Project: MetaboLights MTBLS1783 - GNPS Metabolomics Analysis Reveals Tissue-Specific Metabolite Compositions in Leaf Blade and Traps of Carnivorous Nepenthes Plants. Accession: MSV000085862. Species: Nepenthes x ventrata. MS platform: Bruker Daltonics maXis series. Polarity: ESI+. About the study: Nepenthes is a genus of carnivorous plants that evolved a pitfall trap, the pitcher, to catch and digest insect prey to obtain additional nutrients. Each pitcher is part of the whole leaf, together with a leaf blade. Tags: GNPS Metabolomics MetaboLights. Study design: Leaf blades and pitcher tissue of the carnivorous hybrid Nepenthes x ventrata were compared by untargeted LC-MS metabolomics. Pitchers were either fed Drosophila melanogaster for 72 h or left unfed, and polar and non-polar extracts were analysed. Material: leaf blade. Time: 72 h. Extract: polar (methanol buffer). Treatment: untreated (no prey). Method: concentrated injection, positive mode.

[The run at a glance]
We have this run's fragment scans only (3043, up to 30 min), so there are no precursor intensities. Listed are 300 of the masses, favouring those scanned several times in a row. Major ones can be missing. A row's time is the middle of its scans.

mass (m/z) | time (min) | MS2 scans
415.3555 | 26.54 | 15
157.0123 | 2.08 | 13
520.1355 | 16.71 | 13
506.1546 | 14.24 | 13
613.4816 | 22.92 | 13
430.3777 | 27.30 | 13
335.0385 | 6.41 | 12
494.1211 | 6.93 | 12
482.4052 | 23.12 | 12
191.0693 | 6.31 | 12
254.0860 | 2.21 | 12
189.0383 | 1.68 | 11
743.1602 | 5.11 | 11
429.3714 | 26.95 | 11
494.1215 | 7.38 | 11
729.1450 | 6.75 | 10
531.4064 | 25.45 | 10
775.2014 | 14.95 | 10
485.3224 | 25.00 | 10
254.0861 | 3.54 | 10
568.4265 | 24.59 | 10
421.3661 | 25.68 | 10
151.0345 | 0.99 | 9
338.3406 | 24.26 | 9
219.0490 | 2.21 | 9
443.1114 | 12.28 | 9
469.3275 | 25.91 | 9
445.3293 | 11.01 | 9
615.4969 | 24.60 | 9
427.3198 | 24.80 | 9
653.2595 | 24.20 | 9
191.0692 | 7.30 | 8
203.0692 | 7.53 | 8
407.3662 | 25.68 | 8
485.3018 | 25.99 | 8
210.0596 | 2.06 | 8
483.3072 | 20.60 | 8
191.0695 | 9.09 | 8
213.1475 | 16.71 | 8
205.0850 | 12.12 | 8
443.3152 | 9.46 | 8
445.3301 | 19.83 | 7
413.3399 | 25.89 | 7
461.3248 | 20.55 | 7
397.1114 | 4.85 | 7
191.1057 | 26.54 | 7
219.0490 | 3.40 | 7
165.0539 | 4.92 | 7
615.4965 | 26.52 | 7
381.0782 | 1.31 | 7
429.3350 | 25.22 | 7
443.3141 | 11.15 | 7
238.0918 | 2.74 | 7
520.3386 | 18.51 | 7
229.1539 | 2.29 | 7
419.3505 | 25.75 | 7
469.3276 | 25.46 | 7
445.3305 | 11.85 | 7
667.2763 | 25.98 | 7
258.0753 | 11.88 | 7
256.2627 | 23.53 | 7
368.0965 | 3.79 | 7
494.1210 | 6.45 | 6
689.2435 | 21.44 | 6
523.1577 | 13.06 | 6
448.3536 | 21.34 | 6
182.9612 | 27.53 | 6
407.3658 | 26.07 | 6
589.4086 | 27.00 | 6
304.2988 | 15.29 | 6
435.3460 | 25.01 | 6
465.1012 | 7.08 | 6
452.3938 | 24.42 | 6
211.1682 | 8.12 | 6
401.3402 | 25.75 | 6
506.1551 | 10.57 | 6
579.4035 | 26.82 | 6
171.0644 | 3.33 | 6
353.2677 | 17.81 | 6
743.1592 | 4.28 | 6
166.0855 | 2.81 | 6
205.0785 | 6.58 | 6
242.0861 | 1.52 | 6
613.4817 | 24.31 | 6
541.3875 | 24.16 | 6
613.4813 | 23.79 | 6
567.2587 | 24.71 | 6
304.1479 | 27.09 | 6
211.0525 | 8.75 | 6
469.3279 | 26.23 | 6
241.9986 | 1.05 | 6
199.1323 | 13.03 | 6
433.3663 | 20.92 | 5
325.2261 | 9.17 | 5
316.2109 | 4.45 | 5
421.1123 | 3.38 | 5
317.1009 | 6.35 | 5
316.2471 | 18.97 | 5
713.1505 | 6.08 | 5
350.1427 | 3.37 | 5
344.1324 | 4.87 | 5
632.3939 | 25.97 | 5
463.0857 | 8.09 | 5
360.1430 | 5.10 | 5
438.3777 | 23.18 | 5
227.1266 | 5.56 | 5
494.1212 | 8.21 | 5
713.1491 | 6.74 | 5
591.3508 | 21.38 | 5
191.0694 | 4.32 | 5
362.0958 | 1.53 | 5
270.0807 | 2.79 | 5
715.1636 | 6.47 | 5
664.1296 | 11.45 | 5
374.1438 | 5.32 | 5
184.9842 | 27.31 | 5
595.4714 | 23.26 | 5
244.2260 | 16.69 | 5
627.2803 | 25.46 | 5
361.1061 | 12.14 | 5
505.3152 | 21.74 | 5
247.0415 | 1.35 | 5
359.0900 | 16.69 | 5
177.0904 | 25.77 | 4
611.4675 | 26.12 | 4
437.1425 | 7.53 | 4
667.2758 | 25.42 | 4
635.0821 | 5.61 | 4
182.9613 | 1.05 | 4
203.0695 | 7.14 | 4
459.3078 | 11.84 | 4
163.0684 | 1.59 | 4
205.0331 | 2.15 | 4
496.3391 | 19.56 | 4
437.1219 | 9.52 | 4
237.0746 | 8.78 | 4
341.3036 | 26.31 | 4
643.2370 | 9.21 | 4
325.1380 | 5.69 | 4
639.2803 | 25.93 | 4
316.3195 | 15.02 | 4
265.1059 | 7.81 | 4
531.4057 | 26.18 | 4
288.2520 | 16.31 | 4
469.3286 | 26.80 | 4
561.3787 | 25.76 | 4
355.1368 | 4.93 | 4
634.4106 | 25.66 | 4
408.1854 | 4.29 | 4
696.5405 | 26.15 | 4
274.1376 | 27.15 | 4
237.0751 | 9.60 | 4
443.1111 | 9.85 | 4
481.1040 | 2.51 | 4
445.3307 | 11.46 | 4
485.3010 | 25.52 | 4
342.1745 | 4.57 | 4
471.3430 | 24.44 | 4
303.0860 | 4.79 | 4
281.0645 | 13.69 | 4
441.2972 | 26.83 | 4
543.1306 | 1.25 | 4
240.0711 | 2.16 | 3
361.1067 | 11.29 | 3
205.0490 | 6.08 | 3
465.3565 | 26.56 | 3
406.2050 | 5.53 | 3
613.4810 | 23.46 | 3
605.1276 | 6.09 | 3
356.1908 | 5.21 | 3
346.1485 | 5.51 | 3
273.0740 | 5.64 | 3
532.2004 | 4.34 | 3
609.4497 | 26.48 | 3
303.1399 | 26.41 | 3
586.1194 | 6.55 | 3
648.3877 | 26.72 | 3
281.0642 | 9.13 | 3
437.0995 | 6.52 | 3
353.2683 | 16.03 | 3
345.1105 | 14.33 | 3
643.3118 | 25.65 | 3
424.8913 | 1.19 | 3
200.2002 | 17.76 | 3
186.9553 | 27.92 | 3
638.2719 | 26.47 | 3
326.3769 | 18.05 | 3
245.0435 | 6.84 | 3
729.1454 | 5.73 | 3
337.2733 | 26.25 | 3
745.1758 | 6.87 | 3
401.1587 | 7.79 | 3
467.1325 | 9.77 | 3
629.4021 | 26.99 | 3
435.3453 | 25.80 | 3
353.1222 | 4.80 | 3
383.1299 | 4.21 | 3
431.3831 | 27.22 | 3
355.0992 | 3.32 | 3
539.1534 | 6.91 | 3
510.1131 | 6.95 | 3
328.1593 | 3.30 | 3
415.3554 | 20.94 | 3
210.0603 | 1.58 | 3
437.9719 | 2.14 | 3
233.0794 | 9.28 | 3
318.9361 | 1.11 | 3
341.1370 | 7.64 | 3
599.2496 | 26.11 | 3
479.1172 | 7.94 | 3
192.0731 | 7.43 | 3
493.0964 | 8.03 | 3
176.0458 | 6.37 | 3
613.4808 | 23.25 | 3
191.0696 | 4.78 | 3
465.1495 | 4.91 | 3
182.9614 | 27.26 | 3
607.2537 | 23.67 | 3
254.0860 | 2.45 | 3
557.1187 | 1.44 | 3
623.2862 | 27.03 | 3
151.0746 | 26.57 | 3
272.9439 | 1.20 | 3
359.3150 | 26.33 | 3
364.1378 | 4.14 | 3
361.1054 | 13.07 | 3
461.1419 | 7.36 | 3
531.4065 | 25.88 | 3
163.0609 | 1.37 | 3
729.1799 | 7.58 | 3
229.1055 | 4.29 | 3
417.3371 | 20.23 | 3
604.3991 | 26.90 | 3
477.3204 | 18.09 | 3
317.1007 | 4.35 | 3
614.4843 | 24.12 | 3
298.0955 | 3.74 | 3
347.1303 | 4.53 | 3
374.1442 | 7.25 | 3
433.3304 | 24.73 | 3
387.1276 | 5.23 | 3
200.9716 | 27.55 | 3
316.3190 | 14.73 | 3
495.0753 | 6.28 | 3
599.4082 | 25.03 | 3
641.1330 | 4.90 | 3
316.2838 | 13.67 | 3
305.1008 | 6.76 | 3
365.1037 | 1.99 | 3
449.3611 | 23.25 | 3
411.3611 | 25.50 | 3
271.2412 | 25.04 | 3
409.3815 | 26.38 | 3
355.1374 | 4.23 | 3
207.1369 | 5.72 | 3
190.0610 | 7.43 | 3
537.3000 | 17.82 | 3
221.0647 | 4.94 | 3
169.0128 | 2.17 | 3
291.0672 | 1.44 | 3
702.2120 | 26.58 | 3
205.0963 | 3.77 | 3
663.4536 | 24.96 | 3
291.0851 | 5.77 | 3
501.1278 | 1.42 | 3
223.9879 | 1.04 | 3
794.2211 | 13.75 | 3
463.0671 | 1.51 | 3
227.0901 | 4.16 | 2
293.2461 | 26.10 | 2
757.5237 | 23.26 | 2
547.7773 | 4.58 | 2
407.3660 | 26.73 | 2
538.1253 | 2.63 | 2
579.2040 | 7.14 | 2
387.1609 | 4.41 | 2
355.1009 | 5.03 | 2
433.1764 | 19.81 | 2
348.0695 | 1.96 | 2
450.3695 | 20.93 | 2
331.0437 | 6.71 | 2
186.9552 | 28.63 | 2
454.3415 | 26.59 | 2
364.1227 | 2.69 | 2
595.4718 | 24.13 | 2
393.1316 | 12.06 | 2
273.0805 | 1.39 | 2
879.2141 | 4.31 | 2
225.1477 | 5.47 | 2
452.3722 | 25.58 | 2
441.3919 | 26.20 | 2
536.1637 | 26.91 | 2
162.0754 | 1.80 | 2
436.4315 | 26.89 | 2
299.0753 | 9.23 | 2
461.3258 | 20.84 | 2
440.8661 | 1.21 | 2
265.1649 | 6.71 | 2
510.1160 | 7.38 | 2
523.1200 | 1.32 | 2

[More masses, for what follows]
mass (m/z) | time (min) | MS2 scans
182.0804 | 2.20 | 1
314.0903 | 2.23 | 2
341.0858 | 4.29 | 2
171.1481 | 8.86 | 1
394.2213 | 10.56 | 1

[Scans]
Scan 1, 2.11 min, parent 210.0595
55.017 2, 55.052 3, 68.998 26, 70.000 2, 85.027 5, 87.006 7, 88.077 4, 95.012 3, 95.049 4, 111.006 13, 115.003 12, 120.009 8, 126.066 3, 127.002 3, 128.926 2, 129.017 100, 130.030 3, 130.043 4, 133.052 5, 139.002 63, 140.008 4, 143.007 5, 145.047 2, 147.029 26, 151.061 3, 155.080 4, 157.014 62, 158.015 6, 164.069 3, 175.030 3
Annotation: [M+NH4]+ of C6H8O7, probably Citric acid, O=C(O)CC(O)(CC(=O)O)C(=O)O. Likely class: Carboxylic acids and derivatives. This scan alone may not settle the call.
Assigned peaks:
- 85.027 = C4H5O2+
- 115.003 = C4H3O4+
- 129.017 = C5H5O4+
- 147.029 = C5H7O5+
- 157.014 = C6H5O5+
Candidates for C6H8O7 [M+NH4]+, with the chance of each:
- Citric acid, O=C(O)CC(O)(CC(=O)O)C(=O)O, p=86%
- something else, p=14%

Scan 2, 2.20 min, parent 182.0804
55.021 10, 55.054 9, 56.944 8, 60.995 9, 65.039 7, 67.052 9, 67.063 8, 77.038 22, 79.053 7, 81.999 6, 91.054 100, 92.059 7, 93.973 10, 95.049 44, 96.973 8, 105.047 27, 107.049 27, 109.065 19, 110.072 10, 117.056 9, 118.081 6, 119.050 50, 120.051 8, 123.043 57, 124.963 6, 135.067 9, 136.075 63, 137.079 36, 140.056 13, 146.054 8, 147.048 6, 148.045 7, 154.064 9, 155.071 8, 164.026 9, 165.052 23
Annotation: [M+H]+ of C9H11NO3, probably Tyrosine, NC(Cc1ccc(O)cc1)C(=O)O. Likely class: Carboxylic acids and derivatives.
Assigned peaks:
- 55.054 = C4H7+
- 77.038 = C6H5+ phenyl
- 79.053 = C6H7+
- 91.054 = C7H7+ benzyl/tropylium
- 95.049 = C6H7O+ from *c1ccc(O)cc1
- 107.049 = C7H7O+ hydroxybenzyl
- 109.065 = C7H9O+ from *Cc1ccc(O)cc1
- 123.043 = C7H7O2+
- 136.075 = C8H10NO+ tyrosine immonium
Candidates for C9H11NO3 [M+H]+, with the chance of each:
- Tyrosine, NC(Cc1ccc(O)cc1)C(=O)O, p=87%
- something else, p=13%

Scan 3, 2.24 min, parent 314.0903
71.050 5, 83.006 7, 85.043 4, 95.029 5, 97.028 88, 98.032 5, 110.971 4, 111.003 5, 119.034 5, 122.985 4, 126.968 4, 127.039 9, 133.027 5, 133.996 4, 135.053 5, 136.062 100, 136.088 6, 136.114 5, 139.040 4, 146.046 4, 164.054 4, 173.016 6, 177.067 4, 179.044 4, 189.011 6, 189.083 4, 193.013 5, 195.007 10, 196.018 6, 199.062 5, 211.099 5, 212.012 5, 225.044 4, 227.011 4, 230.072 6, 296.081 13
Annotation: Tentatively 5'-Deoxy-5'-(methylsulfinyl)adenosine, C[S+]([O-])CC1OC(n2cnc3c(N)ncnc32)C(O)C1O (C11H15N5O4S, [M+H]+).
Assigned peaks:
- 97.028 = C5H5O2+
- 127.039 = C6H7O3+
- 133.027 = C8H5O2+
- 136.062 = C5H6N5+
- 146.046 = C6H4N5+
- 173.016 = C9H5N2S+
- 189.011 = C9H5N2OS+
- 212.012 = C7H6N3O3S+
- 296.081 = C11H14N5O3S+
Candidates for C11H15N5O4S [M+H]+, with the chance of each:
- 5'-Deoxy-5'-(methylsulfinyl)adenosine, C[S+]([O-])CC1OC(n2cnc3c(N)ncnc32)C(O)C1O, p=52%
- something else, p=48%

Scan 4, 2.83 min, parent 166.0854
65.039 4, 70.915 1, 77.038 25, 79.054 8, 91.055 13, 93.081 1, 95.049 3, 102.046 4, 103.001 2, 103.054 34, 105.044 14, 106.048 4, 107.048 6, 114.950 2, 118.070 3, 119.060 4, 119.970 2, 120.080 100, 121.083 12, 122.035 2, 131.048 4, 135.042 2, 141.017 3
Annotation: [M+H]+ of C9H11NO2. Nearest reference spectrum Phenylalanine, NC(Cc1ccccc1)C(=O)O; the fit is partial, so an isomer is as likely. Belongs to Carboxylic acids and derivatives.
Assigned peaks:
- 77.038 = C6H5+
- 79.054 = C6H7+
- 91.055 = C7H7+
- 103.054 = C8H7+
- 107.048 = C7H7O+
- 120.080 = C8H10N+

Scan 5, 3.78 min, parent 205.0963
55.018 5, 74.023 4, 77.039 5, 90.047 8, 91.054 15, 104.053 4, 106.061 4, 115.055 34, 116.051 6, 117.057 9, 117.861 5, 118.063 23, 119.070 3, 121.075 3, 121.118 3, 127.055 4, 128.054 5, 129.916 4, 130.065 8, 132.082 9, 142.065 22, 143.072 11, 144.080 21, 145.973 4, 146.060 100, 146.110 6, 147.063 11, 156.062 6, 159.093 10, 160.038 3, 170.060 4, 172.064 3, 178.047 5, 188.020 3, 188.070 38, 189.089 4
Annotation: [M+H]+ of C11H12N2O2, probably Tryptophan, NC(Cc1c[nH]c2ccccc12)C(=O)O. Likely class: Indoles and derivatives.
Assigned peaks:
- 55.018 = C3H3O+
- 74.023 = C2H4NO2+
- 77.039 = C6H5+ phenyl
- 91.054 = C7H7+
- 115.055 = C9H7+
- 130.065 = C9H8N+ indolylmethyl (quinolinium)
- 142.065 = C10H8N+
- 143.072 = C10H9N+•
- 144.080 = C10H10N+
- 146.060 = C9H8NO+
- 170.060 = C11H8NO+
- 188.070 = C11H10NO2+
Candidates for C11H12N2O2 [M+H]+, with the chance of each:
- Tryptophan, NC(Cc1c[nH]c2ccccc12)C(=O)O, p=81%
- something else, p=19%

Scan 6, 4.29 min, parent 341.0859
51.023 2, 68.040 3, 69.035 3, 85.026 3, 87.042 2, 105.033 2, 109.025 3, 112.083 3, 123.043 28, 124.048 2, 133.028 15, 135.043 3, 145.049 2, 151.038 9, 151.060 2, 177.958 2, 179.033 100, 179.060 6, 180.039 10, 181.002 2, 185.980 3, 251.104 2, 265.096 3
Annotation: Level 2: Esculin | C15H16O9 | [M+H]+ | OC1C(CO)OC(Oc2cc3ccc(=O)oc3cc2O)C(O)C1O The isomer Cichoriin (O=c1ccc2cc(O)c(OC3OC(CO)C(O)C(O)C3O)cc2o1) fits about as well. Compound class: Phenylpropanoids and polyketides > Coumarins and derivatives.
Assigned peaks:
- 123.043 = C7H7O2+
- 133.028 = C8H5O2+
- 135.043 = C8H7O2+
- 151.038 = C8H7O3+
- 179.033 = C9H7O4+

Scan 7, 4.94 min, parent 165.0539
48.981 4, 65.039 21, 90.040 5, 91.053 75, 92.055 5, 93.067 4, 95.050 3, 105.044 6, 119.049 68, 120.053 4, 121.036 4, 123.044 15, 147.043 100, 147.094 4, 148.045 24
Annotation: C9H8O3, seen as [M+H]+. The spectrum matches p-coumaric acid, O=C(O)C=Cc1ccc(O)cc1 (MSI level 2). Class: Phenylpropanoids and polyketides / Cinnamic acids and derivatives.
Assigned peaks:
- 65.039 = C5H5+
- 91.053 = C7H7+ benzyl/tropylium
- 95.050 = C6H7O+ from *c1ccc(O)cc1
- 119.049 = C8H7O+
- 123.044 = C7H7O2+
- 147.043 = C9H7O2+ coumaroyl acylium

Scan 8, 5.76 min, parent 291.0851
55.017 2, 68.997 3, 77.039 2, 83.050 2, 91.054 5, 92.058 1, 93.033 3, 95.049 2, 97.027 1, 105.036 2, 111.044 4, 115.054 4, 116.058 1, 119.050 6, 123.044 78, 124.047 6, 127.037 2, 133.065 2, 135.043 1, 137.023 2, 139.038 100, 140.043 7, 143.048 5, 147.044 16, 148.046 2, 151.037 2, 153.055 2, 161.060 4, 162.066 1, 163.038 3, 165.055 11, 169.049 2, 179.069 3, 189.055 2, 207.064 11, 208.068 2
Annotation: Neutral formula C15H14O6 ([M+H]+); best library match epicatechin, SMILES Oc1cc(O)c2c(c1)OC(c1ccc(O)c(O)c1)C(O)C2. Alternative with the same formula: 3`,4,4`,5,7-Pentahydroxyflavan (Oc1cc(O)c2c(c1)OC(c1ccc(O)c(O)c1)CC2O). Belongs to Flavonoids.
Assigned peaks:
- 55.017 = C3H3O+
- 68.997 = C3HO2+
- 83.050 = C5H7O+
- 91.054 = C7H7+
- 93.033 = C6H5O+
- 95.049 = C6H7O+
- 97.027 = C5H5O2+
- 111.044 = C6H7O2+
- 115.054 = C9H7+
- 123.044 = C7H7O2+
- 133.065 = C9H9O+
- 135.043 = C8H7O2+
- 137.023 = C7H5O3+
- 139.038 = C7H7O3+
- 143.048 = C10H7O+
- 147.044 = C9H7O2+
- 151.037 = C8H7O3+
- 153.055 = C8H9O3+
- 161.060 = C10H9O2+
- 163.038 = C9H7O3+
- 165.055 = C9H9O3+
- 169.049 = C8H9O4+
- 179.069 = C10H11O3+
- 189.055 = C11H9O3+
- 207.064 = C11H11O4+

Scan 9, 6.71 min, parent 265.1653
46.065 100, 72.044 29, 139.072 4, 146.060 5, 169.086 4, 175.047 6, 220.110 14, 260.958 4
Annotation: Tentatively 3,3'-(4-Methylbenzene-1,3-diyl)bis(1,1-dimethylurea), Cc1ccc(NC(=O)N(C)C)cc1NC(=O)N(C)C (C13H20N4O2, [M+H]+). Likely class: Benzene and substituted derivatives.
Assigned peaks:
- 46.065 = C2H8N+
- 72.044 = C3H6NO+
- 146.060 = C9H8NO+
Candidates for C13H20N4O2 [M+H]+, with the chance of each:
- 3,3'-(4-Methylbenzene-1,3-diyl)bis(1,1-dimethylurea), Cc1ccc(NC(=O)N(C)C)cc1NC(=O)N(C)C, p=60%
- Cc1c(NC(=O)N(C)C)cccc1NC(=O)N(C)C, p=19%
- something else, p=21%

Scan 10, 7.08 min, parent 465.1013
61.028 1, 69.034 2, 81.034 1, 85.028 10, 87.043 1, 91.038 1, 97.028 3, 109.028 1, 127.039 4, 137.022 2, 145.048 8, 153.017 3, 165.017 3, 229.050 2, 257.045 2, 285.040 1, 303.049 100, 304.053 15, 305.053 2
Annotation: Neutral formula C21H20O12 ([M+H]+); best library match Hyperoside, SMILES O=c1c(OC2OC(CO)C(O)C(O)C2O)c(-c2ccc(O)c(O)c2)oc2cc(O)cc(O)c12. Alternative with the same formula: Isoquercitroside (O=c1c(OC2OC(C(O)CO)C(O)C2O)c(-c2ccc(O)c(O)c2)oc2cc(O)cc(O)c12). Class: Phenylpropanoids and polyketides / Flavonoids.
Assigned peaks:
- 81.034 = C5H5O+
- 85.028 = C4H5O2+
- 97.028 = C5H5O2+
- 127.039 = C6H7O3+
- 153.017 = C7H5O4+
- 303.049 = C15H11O7+

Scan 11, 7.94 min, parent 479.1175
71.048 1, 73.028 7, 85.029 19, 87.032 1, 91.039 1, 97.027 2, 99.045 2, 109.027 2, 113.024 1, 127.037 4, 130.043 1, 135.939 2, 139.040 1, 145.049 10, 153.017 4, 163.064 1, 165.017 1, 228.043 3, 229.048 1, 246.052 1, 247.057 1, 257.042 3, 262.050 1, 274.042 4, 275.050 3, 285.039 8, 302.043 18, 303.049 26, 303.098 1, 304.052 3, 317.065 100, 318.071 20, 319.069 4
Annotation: Isorhamnetin-3-O-glucoside, C22H22O12, [M+H]+, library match (level 2). SMILES COc1cc(-c2oc3cc(O)cc(O)c3c(=O)c2OC2OC(CO)C(O)C(O)C2O)ccc1O No standard was run, so an isomer is possible. Class: Phenylpropanoids and polyketides > Flavonoids.
Assigned peaks:
- 73.028 = C3H5O2+
- 85.029 = C4H5O2+
- 91.039 = C3H7O3+
- 145.049 = C6H9O4+
- 153.017 = C7H5O4+
- 165.017 = C8H5O4+
- 285.039 = C15H9O6+
- 303.049 = C15H11O7+
- 317.065 = C16H13O7+

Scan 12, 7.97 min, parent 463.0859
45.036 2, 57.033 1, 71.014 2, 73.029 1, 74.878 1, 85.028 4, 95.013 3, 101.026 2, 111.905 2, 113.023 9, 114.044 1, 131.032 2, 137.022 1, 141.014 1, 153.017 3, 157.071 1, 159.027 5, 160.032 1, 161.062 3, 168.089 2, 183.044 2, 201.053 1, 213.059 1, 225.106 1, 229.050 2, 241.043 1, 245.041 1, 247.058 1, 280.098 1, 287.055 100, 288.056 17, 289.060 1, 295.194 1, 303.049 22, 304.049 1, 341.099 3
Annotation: C21H18O12, [M+H]+: Kaempferol 3-glucuronide or an isomer (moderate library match). O=C(O)C1OC(Oc2c(-c3ccc(O)cc3)oc3cc(O)cc(O)c3c2=O)C(O)C(O)C1O Ambiguous: Luteolin 7-glucuronide (O=C(O)C1OC(Oc2cc(O)c3c(=O)cc(-c4ccc(O)c(O)c4)oc3c2)C(O)C(O)C1O) fits too. (Phenylpropanoids and polyketides / Flavonoids).
Assigned peaks:
- 85.028 = C4H5O2+
- 113.023 = C5H5O3+
- 287.055 = C15H11O6+

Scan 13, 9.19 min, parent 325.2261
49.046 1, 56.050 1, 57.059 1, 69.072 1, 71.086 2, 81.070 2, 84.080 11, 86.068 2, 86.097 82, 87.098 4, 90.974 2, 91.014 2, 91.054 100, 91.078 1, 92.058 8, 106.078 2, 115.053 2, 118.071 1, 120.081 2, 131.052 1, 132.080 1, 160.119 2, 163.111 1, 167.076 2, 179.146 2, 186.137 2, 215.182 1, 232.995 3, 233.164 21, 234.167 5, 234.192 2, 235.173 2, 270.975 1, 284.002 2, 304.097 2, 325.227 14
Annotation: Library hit: Denatonium; C21H29N2O; [M]+; CC[N+](CC)(CC(=O)Nc1c(C)cccc1C)Cc1ccccc1. (Organic acids and derivatives / Carboxylic acids and derivatives).
Assigned peaks:
- 56.050 = C3H6N+
- 84.080 = C5H10N+
- 86.097 = C5H12N+
- 91.054 = C7H7+ benzyl/tropylium
- 233.164 = C14H21N2O+
- 325.227 = C21H29N2O+ precursor

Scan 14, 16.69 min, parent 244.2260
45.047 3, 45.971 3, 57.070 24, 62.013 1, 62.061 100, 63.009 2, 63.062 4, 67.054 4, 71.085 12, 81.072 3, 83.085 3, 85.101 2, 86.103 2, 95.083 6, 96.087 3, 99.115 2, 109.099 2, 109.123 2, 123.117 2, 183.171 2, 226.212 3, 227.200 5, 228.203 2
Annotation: C14H29NO2, seen as [M+H]+. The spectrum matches N-lauroylethanolamine, C(O)CNC(=O)CCCCCCCCCCC (MSI level 2). Shorthand NAE 12:0. Chain isomers are possible. Belongs to Organic nitrogen compounds / Organonitrogen compounds.
Assigned peaks:
- 57.070 = C4H9+
- 62.061 = C2H8NO+
- 67.054 = C5H7+
- 71.085 = C5H11+
- 227.200 = C14H27O2+

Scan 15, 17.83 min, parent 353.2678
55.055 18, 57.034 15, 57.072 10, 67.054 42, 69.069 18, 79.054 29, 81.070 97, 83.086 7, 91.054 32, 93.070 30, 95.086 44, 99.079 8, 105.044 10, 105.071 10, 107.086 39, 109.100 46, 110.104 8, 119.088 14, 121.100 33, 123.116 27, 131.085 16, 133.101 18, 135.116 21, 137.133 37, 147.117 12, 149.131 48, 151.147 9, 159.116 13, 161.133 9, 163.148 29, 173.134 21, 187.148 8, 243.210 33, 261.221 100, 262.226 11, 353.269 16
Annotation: [M+H]+ of MG 18:3, C21H36O4.
Assigned peaks:
- 57.034 = C3H5O+
- 67.054 = C5H7+
- 69.069 = C5H9+
- 79.054 = C6H7+
- 81.070 = C6H9+
- 83.086 = C6H11+
- 91.054 = C7H7+
- 93.070 = C7H9+
- 95.086 = C7H11+
- 99.079 = C6H11O+
- 107.086 = C8H11+
- 121.100 = C9H13+
- 123.116 = C9H15+
- 131.085 = C10H11+
- 133.101 = C10H13+
- 135.116 = C10H15+
- 149.131 = C11H17+
- 151.147 = C11H19+
- 159.116 = C12H15+
- 163.148 = C12H19+
- 187.148 = C14H19+
- 243.210 = C18H27+
- 261.221 = C18H29O+
- 353.269 = C21H37O4+ precursor

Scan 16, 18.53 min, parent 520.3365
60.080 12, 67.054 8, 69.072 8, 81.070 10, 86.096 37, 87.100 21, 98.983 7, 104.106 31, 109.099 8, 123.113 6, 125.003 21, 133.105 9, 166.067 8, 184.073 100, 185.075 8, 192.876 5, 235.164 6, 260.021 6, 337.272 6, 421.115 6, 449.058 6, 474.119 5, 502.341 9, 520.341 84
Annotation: lysophosphatidylcholine; LPC 18:2; C26H50NO7P; [M+H]+. The chain is known only by its carbons and double bonds.
Assigned peaks:
- 60.080 = C3H10N+
- 67.054 = C5H7+
- 81.070 = C6H9+
- 86.096 = C5H12N+
- 104.106 = C5H14NO+
- 184.073 = C5H15NO4P+
- 337.272 = C21H37O3+
- 520.341 = C26H51NO7P+ precursor

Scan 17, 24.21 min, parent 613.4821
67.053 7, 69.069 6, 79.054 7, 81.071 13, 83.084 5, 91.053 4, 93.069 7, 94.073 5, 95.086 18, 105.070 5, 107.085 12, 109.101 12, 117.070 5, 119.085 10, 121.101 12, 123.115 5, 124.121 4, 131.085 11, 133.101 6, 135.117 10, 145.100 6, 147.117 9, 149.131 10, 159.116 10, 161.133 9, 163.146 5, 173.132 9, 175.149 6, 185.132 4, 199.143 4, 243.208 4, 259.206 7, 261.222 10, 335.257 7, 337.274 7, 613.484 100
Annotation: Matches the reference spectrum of DG 36:6: C39H64O5, ion [M+H]+. Only the total of carbons and double bonds is known. Compound class: diacylglycerol.
Assigned peaks:
- 67.053 = C5H7+
- 69.069 = C5H9+
- 79.054 = C6H7+
- 83.084 = C6H11+
- 91.053 = C7H7+
- 93.069 = C7H9+
- 95.086 = C7H11+
- 107.085 = C8H11+
- 109.101 = C8H13+
- 119.085 = C9H11+
- 121.101 = C9H13+
- 123.115 = C9H15+
- 131.085 = C10H11+
- 133.101 = C10H13+
- 135.117 = C10H15+
- 145.100 = C11H13+
- 147.117 = C11H15+
- 149.131 = C11H17+
- 159.116 = C12H15+
- 161.133 = C12H17+
- 173.132 = C13H17+
- 185.132 = C14H17+
- 259.206 = C18H27O+
- 613.484 = C39H65O5+ precursor

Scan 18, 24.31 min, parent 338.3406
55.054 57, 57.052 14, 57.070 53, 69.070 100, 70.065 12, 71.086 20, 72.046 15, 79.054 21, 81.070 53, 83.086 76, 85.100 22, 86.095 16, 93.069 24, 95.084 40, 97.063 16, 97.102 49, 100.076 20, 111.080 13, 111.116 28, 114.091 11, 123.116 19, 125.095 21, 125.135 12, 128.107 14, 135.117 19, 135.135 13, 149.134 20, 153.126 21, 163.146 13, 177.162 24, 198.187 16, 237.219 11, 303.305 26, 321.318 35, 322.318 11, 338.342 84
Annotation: Level 3: C22H43NO | [M+H]+ | FA 22:1 amide or isomer. Compound class: fatty acid amide.
Assigned peaks:
- 55.054 = C4H7+
- 57.070 = C4H9+
- 69.070 = C5H9+
- 71.086 = C5H11+
- 79.054 = C6H7+
- 81.070 = C6H9+
- 83.086 = C6H11+
- 85.100 = C6H13+
- 93.069 = C7H9+
- 95.084 = C7H11+
- 100.076 = C5H10NO+
- 111.080 = C7H11O+
- 111.116 = C8H15+
- 114.091 = C6H12NO+
- 123.116 = C9H15+
- 125.095 = C8H13O+
- 128.107 = C7H14NO+
- 135.117 = C10H15+
- 303.305 = C22H39+
- 338.342 = C22H44NO+ precursor

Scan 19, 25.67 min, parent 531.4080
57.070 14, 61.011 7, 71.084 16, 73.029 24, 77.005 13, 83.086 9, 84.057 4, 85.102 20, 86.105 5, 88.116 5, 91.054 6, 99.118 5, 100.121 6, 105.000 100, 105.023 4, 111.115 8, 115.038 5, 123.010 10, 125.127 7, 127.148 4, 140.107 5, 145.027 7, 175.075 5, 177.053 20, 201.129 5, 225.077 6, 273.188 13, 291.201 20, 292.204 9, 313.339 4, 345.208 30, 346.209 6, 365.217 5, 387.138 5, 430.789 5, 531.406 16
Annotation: [M+H]+ of C30H58O5S; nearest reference CCCCCCCCCCCCOC(=O)CCSCCC(=O)OCCCCCCC(O)CCCCC, or a close isomer. The spectrum does not place double bonds or branches. Belongs to Organic acids and derivatives / Carboxylic acids and derivatives.
Assigned peaks:
- 73.029 = C3H5O2+
- 77.005 = C2H5OS+
- 83.086 = C6H11+
- 85.102 = C6H13+
- 105.000 = C3H5O2S+
- 123.010 = C3H7O3S+
- 127.148 = C9H19+
- 273.188 = C15H29O2S+
- 345.208 = C18H33O4S+
- 531.406 = C30H59O5S+ precursor

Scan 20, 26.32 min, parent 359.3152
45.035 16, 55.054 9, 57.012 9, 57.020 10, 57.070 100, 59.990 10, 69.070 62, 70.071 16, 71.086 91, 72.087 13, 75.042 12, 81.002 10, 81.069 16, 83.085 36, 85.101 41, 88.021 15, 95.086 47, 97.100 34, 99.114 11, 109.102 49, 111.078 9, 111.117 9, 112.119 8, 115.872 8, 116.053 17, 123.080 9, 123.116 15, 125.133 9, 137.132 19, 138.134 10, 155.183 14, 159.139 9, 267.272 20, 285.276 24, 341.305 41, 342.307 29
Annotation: C21H42O4, [M+H]+: MG 18:0 or an isomer (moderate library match). (monoacylglycerol).
Assigned peaks:
- 55.054 = C4H7+
- 57.070 = C4H9+
- 69.070 = C5H9+
- 71.086 = C5H11+
- 81.069 = C6H9+
- 83.085 = C6H11+
- 85.101 = C6H13+
- 95.086 = C7H11+
- 97.100 = C7H13+
- 123.116 = C9H15+
- 137.132 = C10H17+
- 341.305 = C21H41O3+

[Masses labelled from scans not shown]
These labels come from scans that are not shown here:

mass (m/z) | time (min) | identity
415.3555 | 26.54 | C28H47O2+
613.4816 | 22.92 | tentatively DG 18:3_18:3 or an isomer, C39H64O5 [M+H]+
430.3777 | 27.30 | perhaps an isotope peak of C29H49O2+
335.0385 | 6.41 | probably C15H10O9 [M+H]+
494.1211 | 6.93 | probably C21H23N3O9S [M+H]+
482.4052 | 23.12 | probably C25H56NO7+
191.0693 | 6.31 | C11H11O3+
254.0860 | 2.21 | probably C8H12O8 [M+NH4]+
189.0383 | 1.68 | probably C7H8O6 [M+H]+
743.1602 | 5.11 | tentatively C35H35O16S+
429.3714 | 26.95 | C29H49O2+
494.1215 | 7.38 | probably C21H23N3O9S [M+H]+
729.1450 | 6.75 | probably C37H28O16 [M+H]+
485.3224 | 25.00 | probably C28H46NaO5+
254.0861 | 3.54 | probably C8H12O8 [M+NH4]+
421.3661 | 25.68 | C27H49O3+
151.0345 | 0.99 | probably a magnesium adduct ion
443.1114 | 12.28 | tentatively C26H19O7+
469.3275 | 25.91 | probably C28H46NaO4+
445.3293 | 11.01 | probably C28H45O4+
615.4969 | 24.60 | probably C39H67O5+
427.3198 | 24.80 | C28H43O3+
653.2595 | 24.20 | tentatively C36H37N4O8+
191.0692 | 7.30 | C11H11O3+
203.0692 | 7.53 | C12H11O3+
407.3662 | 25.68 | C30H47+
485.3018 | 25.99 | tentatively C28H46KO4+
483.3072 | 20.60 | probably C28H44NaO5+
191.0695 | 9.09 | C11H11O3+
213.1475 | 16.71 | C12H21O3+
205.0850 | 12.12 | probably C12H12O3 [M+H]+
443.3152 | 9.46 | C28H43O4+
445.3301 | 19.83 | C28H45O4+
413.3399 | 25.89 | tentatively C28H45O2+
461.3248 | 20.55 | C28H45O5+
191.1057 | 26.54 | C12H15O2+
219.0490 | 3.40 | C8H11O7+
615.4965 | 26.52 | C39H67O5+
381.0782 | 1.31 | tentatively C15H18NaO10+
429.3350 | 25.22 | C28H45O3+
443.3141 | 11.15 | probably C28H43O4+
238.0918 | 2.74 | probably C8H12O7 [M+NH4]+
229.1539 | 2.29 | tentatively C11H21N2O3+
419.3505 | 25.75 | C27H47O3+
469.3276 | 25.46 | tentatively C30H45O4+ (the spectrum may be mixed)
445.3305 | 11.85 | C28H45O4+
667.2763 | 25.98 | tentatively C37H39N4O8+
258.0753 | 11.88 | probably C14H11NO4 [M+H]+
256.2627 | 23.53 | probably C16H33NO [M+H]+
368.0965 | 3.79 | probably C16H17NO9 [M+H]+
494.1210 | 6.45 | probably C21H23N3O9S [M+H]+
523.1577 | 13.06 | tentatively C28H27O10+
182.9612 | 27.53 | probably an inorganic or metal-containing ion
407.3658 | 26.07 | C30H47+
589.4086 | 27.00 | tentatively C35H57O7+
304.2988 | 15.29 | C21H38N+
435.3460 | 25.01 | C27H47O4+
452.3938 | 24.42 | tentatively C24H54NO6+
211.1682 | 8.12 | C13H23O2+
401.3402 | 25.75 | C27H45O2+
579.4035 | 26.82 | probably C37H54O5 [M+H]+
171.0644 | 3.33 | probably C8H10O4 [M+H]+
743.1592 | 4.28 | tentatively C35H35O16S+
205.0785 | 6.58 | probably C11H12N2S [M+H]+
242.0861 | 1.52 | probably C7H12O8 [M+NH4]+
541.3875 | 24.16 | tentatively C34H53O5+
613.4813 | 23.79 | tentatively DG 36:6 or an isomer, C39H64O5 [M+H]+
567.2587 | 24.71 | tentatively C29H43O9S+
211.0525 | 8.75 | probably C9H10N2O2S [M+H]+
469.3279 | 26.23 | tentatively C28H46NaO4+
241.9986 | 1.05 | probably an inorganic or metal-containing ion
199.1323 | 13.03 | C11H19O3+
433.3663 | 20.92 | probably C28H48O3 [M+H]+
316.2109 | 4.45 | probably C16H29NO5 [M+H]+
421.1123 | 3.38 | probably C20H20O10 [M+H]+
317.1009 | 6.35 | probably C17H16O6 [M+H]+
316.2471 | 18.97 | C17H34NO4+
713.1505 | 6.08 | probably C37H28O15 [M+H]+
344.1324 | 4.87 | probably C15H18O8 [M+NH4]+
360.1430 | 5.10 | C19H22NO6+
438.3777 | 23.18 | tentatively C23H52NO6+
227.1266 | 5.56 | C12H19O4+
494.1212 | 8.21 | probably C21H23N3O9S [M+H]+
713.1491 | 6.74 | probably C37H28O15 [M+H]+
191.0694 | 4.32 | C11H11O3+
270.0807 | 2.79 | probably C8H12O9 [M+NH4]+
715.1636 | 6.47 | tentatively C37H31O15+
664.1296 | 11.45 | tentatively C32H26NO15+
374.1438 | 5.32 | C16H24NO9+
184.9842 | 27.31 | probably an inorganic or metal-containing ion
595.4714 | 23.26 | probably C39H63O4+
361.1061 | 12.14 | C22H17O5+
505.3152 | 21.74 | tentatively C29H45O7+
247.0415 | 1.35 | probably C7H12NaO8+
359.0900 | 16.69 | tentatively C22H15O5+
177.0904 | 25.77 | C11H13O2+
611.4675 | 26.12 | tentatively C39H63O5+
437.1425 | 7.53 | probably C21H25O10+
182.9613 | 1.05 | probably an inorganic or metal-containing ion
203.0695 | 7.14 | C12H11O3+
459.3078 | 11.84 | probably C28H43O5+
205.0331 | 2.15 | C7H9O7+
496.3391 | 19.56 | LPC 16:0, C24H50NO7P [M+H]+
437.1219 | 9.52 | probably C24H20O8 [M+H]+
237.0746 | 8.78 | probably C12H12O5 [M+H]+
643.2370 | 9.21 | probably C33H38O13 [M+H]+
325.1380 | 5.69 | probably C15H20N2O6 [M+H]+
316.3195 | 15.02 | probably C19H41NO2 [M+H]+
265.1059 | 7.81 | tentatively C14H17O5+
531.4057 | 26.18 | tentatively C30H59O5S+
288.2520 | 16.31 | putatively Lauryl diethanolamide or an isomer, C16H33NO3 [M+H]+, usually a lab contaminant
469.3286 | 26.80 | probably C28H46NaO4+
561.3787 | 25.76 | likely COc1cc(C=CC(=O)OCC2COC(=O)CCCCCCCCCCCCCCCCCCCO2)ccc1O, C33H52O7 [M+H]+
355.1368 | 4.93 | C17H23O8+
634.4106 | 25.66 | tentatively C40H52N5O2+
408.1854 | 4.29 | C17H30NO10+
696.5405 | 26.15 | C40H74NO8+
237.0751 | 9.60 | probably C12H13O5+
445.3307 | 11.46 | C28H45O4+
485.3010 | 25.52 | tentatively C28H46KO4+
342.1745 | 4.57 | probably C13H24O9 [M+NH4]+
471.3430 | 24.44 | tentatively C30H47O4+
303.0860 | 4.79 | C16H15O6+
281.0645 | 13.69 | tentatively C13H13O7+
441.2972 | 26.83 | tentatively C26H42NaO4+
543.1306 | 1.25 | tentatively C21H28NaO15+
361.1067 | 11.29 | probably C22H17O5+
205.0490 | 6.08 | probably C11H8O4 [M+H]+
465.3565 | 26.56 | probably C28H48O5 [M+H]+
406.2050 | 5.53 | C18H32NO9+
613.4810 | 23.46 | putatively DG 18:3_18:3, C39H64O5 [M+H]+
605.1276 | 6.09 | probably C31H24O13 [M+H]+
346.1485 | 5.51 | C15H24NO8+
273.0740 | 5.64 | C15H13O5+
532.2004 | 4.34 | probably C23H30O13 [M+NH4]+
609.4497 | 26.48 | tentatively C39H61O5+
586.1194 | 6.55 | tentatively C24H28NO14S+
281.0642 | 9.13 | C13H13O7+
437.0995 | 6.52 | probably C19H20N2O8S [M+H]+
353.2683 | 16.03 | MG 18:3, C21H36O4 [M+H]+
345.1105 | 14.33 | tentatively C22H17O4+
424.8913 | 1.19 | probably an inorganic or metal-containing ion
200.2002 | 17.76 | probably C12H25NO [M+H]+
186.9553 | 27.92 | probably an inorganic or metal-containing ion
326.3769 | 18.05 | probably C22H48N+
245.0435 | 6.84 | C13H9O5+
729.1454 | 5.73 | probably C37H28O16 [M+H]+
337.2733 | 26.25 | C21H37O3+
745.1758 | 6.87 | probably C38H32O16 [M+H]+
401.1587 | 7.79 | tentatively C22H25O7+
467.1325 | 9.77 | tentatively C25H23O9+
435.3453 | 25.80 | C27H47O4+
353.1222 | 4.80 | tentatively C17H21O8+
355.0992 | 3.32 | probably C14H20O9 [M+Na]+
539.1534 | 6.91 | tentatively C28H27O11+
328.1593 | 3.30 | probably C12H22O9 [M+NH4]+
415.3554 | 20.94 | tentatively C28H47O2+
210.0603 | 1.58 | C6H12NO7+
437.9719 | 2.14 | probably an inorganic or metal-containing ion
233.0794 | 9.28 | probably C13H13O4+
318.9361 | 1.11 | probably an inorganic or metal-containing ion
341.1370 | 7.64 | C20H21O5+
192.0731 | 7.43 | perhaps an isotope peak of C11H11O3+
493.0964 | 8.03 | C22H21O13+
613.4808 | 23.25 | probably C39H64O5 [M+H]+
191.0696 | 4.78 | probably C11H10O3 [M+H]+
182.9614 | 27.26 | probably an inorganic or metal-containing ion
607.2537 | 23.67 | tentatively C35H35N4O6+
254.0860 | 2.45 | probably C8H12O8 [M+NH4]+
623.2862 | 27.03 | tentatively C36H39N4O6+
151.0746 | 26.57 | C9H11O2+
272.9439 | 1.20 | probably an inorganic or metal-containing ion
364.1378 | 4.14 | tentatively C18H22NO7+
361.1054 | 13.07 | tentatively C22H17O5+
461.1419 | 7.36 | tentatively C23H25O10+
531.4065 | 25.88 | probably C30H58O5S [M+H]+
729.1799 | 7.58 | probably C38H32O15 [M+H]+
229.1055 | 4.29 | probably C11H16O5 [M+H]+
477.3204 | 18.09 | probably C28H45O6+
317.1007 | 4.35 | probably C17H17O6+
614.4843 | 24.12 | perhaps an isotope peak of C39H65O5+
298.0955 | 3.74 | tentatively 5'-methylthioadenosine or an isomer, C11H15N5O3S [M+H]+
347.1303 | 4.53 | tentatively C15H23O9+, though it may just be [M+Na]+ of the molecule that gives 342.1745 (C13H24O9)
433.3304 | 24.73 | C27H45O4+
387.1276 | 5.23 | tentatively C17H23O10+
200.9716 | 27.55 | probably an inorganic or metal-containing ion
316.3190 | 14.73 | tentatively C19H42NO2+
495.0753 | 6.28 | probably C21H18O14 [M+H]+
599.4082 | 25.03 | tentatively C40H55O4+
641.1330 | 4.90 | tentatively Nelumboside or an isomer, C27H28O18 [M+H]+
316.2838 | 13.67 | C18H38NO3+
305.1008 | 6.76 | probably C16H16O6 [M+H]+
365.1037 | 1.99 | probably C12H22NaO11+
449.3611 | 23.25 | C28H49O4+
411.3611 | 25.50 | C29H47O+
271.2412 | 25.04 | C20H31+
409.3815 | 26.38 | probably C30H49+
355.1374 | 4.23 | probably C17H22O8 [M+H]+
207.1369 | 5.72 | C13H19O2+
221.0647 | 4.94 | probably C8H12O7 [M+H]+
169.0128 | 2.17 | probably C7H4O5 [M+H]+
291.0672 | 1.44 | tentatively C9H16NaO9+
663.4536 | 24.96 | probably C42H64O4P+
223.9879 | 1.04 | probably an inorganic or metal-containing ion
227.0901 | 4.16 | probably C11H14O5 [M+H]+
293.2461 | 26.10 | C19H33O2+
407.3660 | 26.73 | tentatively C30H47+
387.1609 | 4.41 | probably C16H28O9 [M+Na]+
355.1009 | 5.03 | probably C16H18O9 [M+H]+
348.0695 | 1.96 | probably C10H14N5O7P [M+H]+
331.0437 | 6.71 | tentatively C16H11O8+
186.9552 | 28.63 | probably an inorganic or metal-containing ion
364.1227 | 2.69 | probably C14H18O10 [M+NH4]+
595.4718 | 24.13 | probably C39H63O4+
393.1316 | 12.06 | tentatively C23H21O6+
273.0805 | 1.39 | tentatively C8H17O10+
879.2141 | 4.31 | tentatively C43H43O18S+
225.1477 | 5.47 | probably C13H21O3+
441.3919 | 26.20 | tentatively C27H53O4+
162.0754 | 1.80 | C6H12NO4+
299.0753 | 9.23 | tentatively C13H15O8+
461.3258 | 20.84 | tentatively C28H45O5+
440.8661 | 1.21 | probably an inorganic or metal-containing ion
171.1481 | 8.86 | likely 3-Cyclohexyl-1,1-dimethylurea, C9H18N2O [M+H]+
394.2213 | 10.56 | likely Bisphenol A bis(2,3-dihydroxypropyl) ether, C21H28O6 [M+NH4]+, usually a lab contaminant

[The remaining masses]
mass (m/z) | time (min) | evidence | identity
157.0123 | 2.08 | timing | probably [M+H-2H2O]+ of the molecule that gives 210.0596 (likely Citric acid)
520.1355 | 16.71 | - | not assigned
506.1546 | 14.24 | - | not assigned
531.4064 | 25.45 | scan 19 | tentatively CCCCCCCCCCCCOC(=O)CCSCCC(=O)OCCCCCCC(O)CCCCC or an isomer, C30H58O5S [M+H]+, usually a lab contaminant
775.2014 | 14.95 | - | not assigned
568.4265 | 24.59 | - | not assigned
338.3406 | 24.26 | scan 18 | tentatively FA 22:1 amide or an isomer, C22H43NO [M+H]+, usually a lab contaminant
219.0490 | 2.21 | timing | probably [M+H-H2O]+ of the molecule that gives 254.0860 (C8H12O8)
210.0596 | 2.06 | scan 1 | likely Citric acid, C6H8O7 [M+NH4]+
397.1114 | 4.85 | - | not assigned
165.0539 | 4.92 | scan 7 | putatively p-coumaric acid, C9H8O3 [M+H]+
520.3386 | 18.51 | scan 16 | LPC 18:2, C26H50NO7P [M+H]+
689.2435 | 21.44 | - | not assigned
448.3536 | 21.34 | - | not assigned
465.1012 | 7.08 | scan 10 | putatively Hyperoside or an isomer, C21H20O12 [M+H]+
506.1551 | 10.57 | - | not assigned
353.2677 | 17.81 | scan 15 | MG 18:3, C21H36O4 [M+H]+
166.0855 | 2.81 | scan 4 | tentatively Phenylalanine or an isomer, C9H11NO2 [M+H]+
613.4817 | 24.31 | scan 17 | putatively DG 36:6, C39H64O5 [M+H]+
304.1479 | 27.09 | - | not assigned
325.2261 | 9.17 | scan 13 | putatively Denatonium, C21H29N2O [M]+, usually a lab contaminant
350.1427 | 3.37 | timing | probably [M+NH4]+ of the molecule that gives 355.0992 (C14H20O9)
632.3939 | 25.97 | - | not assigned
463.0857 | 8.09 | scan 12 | tentatively Kaempferol 3-glucuronide or an isomer, C21H18O12 [M+H]+
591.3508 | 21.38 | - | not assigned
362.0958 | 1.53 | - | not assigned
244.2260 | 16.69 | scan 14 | putatively N-lauroylethanolamine or an isomer, C14H29NO2 [M+H]+
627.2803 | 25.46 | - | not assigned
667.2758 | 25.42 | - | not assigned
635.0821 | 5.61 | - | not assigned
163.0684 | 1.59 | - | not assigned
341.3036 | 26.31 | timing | probably [M+H-H2O]+ of the molecule that gives 359.3150 (tentatively MG 18:0 or an isomer)
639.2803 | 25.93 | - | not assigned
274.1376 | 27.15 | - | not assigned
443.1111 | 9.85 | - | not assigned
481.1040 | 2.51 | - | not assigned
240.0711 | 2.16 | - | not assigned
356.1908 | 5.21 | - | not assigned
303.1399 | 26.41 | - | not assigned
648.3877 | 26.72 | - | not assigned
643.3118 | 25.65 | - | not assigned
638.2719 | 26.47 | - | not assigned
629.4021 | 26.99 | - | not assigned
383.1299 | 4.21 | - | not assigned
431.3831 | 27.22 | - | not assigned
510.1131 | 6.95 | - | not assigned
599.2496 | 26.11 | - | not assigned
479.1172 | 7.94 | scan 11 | putatively Isorhamnetin-3-O-glucoside or an isomer, C22H22O12 [M+H]+
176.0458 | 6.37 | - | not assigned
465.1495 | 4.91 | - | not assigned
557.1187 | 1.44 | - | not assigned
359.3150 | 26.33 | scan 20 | tentatively MG 18:0 or an isomer, C21H42O4 [M+H]+
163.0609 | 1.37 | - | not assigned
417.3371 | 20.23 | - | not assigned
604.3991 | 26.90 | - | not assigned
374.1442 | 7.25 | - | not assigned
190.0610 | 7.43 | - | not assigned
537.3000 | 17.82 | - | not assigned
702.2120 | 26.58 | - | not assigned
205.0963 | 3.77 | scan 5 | likely Tryptophan, C11H12N2O2 [M+H]+
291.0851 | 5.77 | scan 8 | putatively epicatechin or an isomer, C15H14O6 [M+H]+
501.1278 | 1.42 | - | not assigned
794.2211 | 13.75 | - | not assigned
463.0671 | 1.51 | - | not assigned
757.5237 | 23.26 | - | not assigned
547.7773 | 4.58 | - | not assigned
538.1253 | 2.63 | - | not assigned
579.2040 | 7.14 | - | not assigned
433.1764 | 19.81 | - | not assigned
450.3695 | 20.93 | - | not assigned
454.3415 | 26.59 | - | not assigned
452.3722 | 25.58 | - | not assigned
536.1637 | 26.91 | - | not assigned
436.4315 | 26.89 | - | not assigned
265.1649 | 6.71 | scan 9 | tentatively 3,3'-(4-Methylbenzene-1,3-diyl)bis(1,1-dimethylurea), C13H20N4O2 [M+H]+
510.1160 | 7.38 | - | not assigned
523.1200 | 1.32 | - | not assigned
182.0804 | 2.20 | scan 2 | likely Tyrosine, C9H11NO3 [M+H]+
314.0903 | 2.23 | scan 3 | tentatively 5'-Deoxy-5'-(methylsulfinyl)adenosine, C11H15N5O4S [M+H]+
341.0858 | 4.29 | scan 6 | putatively Esculin or an isomer, C15H16O9 [M+H]+

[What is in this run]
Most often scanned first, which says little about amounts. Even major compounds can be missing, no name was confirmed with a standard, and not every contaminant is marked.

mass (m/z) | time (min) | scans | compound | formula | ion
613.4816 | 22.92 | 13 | tentatively DG 18:3_18:3 or an isomer | C39H64O5 | [M+H]+
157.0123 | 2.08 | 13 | likely Citric acid | C6H8O7 | probably [M+H-2H2O]+
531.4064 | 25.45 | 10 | tentatively CCCCCCCCCCCCOC(=O)CCSCCC(=O)OCCCCCCC(O)CCCCC or an isomer, usually a lab contaminant | C30H58O5S | [M+H]+
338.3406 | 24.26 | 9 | tentatively FA 22:1 amide or an isomer, usually a lab contaminant | C22H43NO | [M+H]+
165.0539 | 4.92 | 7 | putatively p-coumaric acid | C9H8O3 | [M+H]+
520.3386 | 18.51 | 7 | LPC 18:2 | C26H50NO7P | [M+H]+
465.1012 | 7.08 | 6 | putatively Hyperoside or an isomer | C21H20O12 | [M+H]+
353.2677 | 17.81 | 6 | MG 18:3 | C21H36O4 | [M+H]+
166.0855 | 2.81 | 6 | tentatively Phenylalanine or an isomer | C9H11NO2 | [M+H]+
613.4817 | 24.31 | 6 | putatively DG 36:6 | C39H64O5 | [M+H]+
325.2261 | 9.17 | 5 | putatively Denatonium, usually a lab contaminant | C21H29N2O | [M]+
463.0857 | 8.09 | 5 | tentatively Kaempferol 3-glucuronide or an isomer | C21H18O12 | [M+H]+
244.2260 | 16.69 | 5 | putatively N-lauroylethanolamine or an isomer | C14H29NO2 | [M+H]+
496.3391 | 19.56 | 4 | LPC 16:0 | C24H50NO7P | [M+H]+
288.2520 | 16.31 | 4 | putatively Lauryl diethanolamide or an isomer, usually a lab contaminant | C16H33NO3 | [M+H]+
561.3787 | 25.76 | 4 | likely COc1cc(C=CC(=O)OCC2COC(=O)CCCCCCCCCCCCCCCCCCCO2)ccc1O | C33H52O7 | [M+H]+
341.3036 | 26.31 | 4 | tentatively MG 18:0 or an isomer | C21H42O4 | probably [M+H-H2O]+
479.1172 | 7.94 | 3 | putatively Isorhamnetin-3-O-glucoside or an isomer | C22H22O12 | [M+H]+
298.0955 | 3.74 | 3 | tentatively 5'-methylthioadenosine or an isomer | C11H15N5O3S | [M+H]+
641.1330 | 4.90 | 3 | tentatively Nelumboside or an isomer | C27H28O18 | [M+H]+
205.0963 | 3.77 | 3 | likely Tryptophan | C11H12N2O2 | [M+H]+
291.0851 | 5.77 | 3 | putatively epicatechin or an isomer | C15H14O6 | [M+H]+
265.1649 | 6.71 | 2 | tentatively 3,3'-(4-Methylbenzene-1,3-diyl)bis(1,1-dimethylurea) | C13H20N4O2 | [M+H]+
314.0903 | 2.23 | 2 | tentatively 5'-Deoxy-5'-(methylsulfinyl)adenosine | C11H15N5O4S | [M+H]+
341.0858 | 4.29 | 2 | putatively Esculin or an isomer | C15H16O9 | [M+H]+
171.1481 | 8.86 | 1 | likely 3-Cyclohexyl-1,1-dimethylurea | C9H18N2O | [M+H]+
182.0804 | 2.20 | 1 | likely Tyrosine | C9H11NO3 | [M+H]+
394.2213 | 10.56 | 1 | likely Bisphenol A bis(2,3-dihydroxypropyl) ether, usually a lab contaminant | C21H28O6 | [M+NH4]+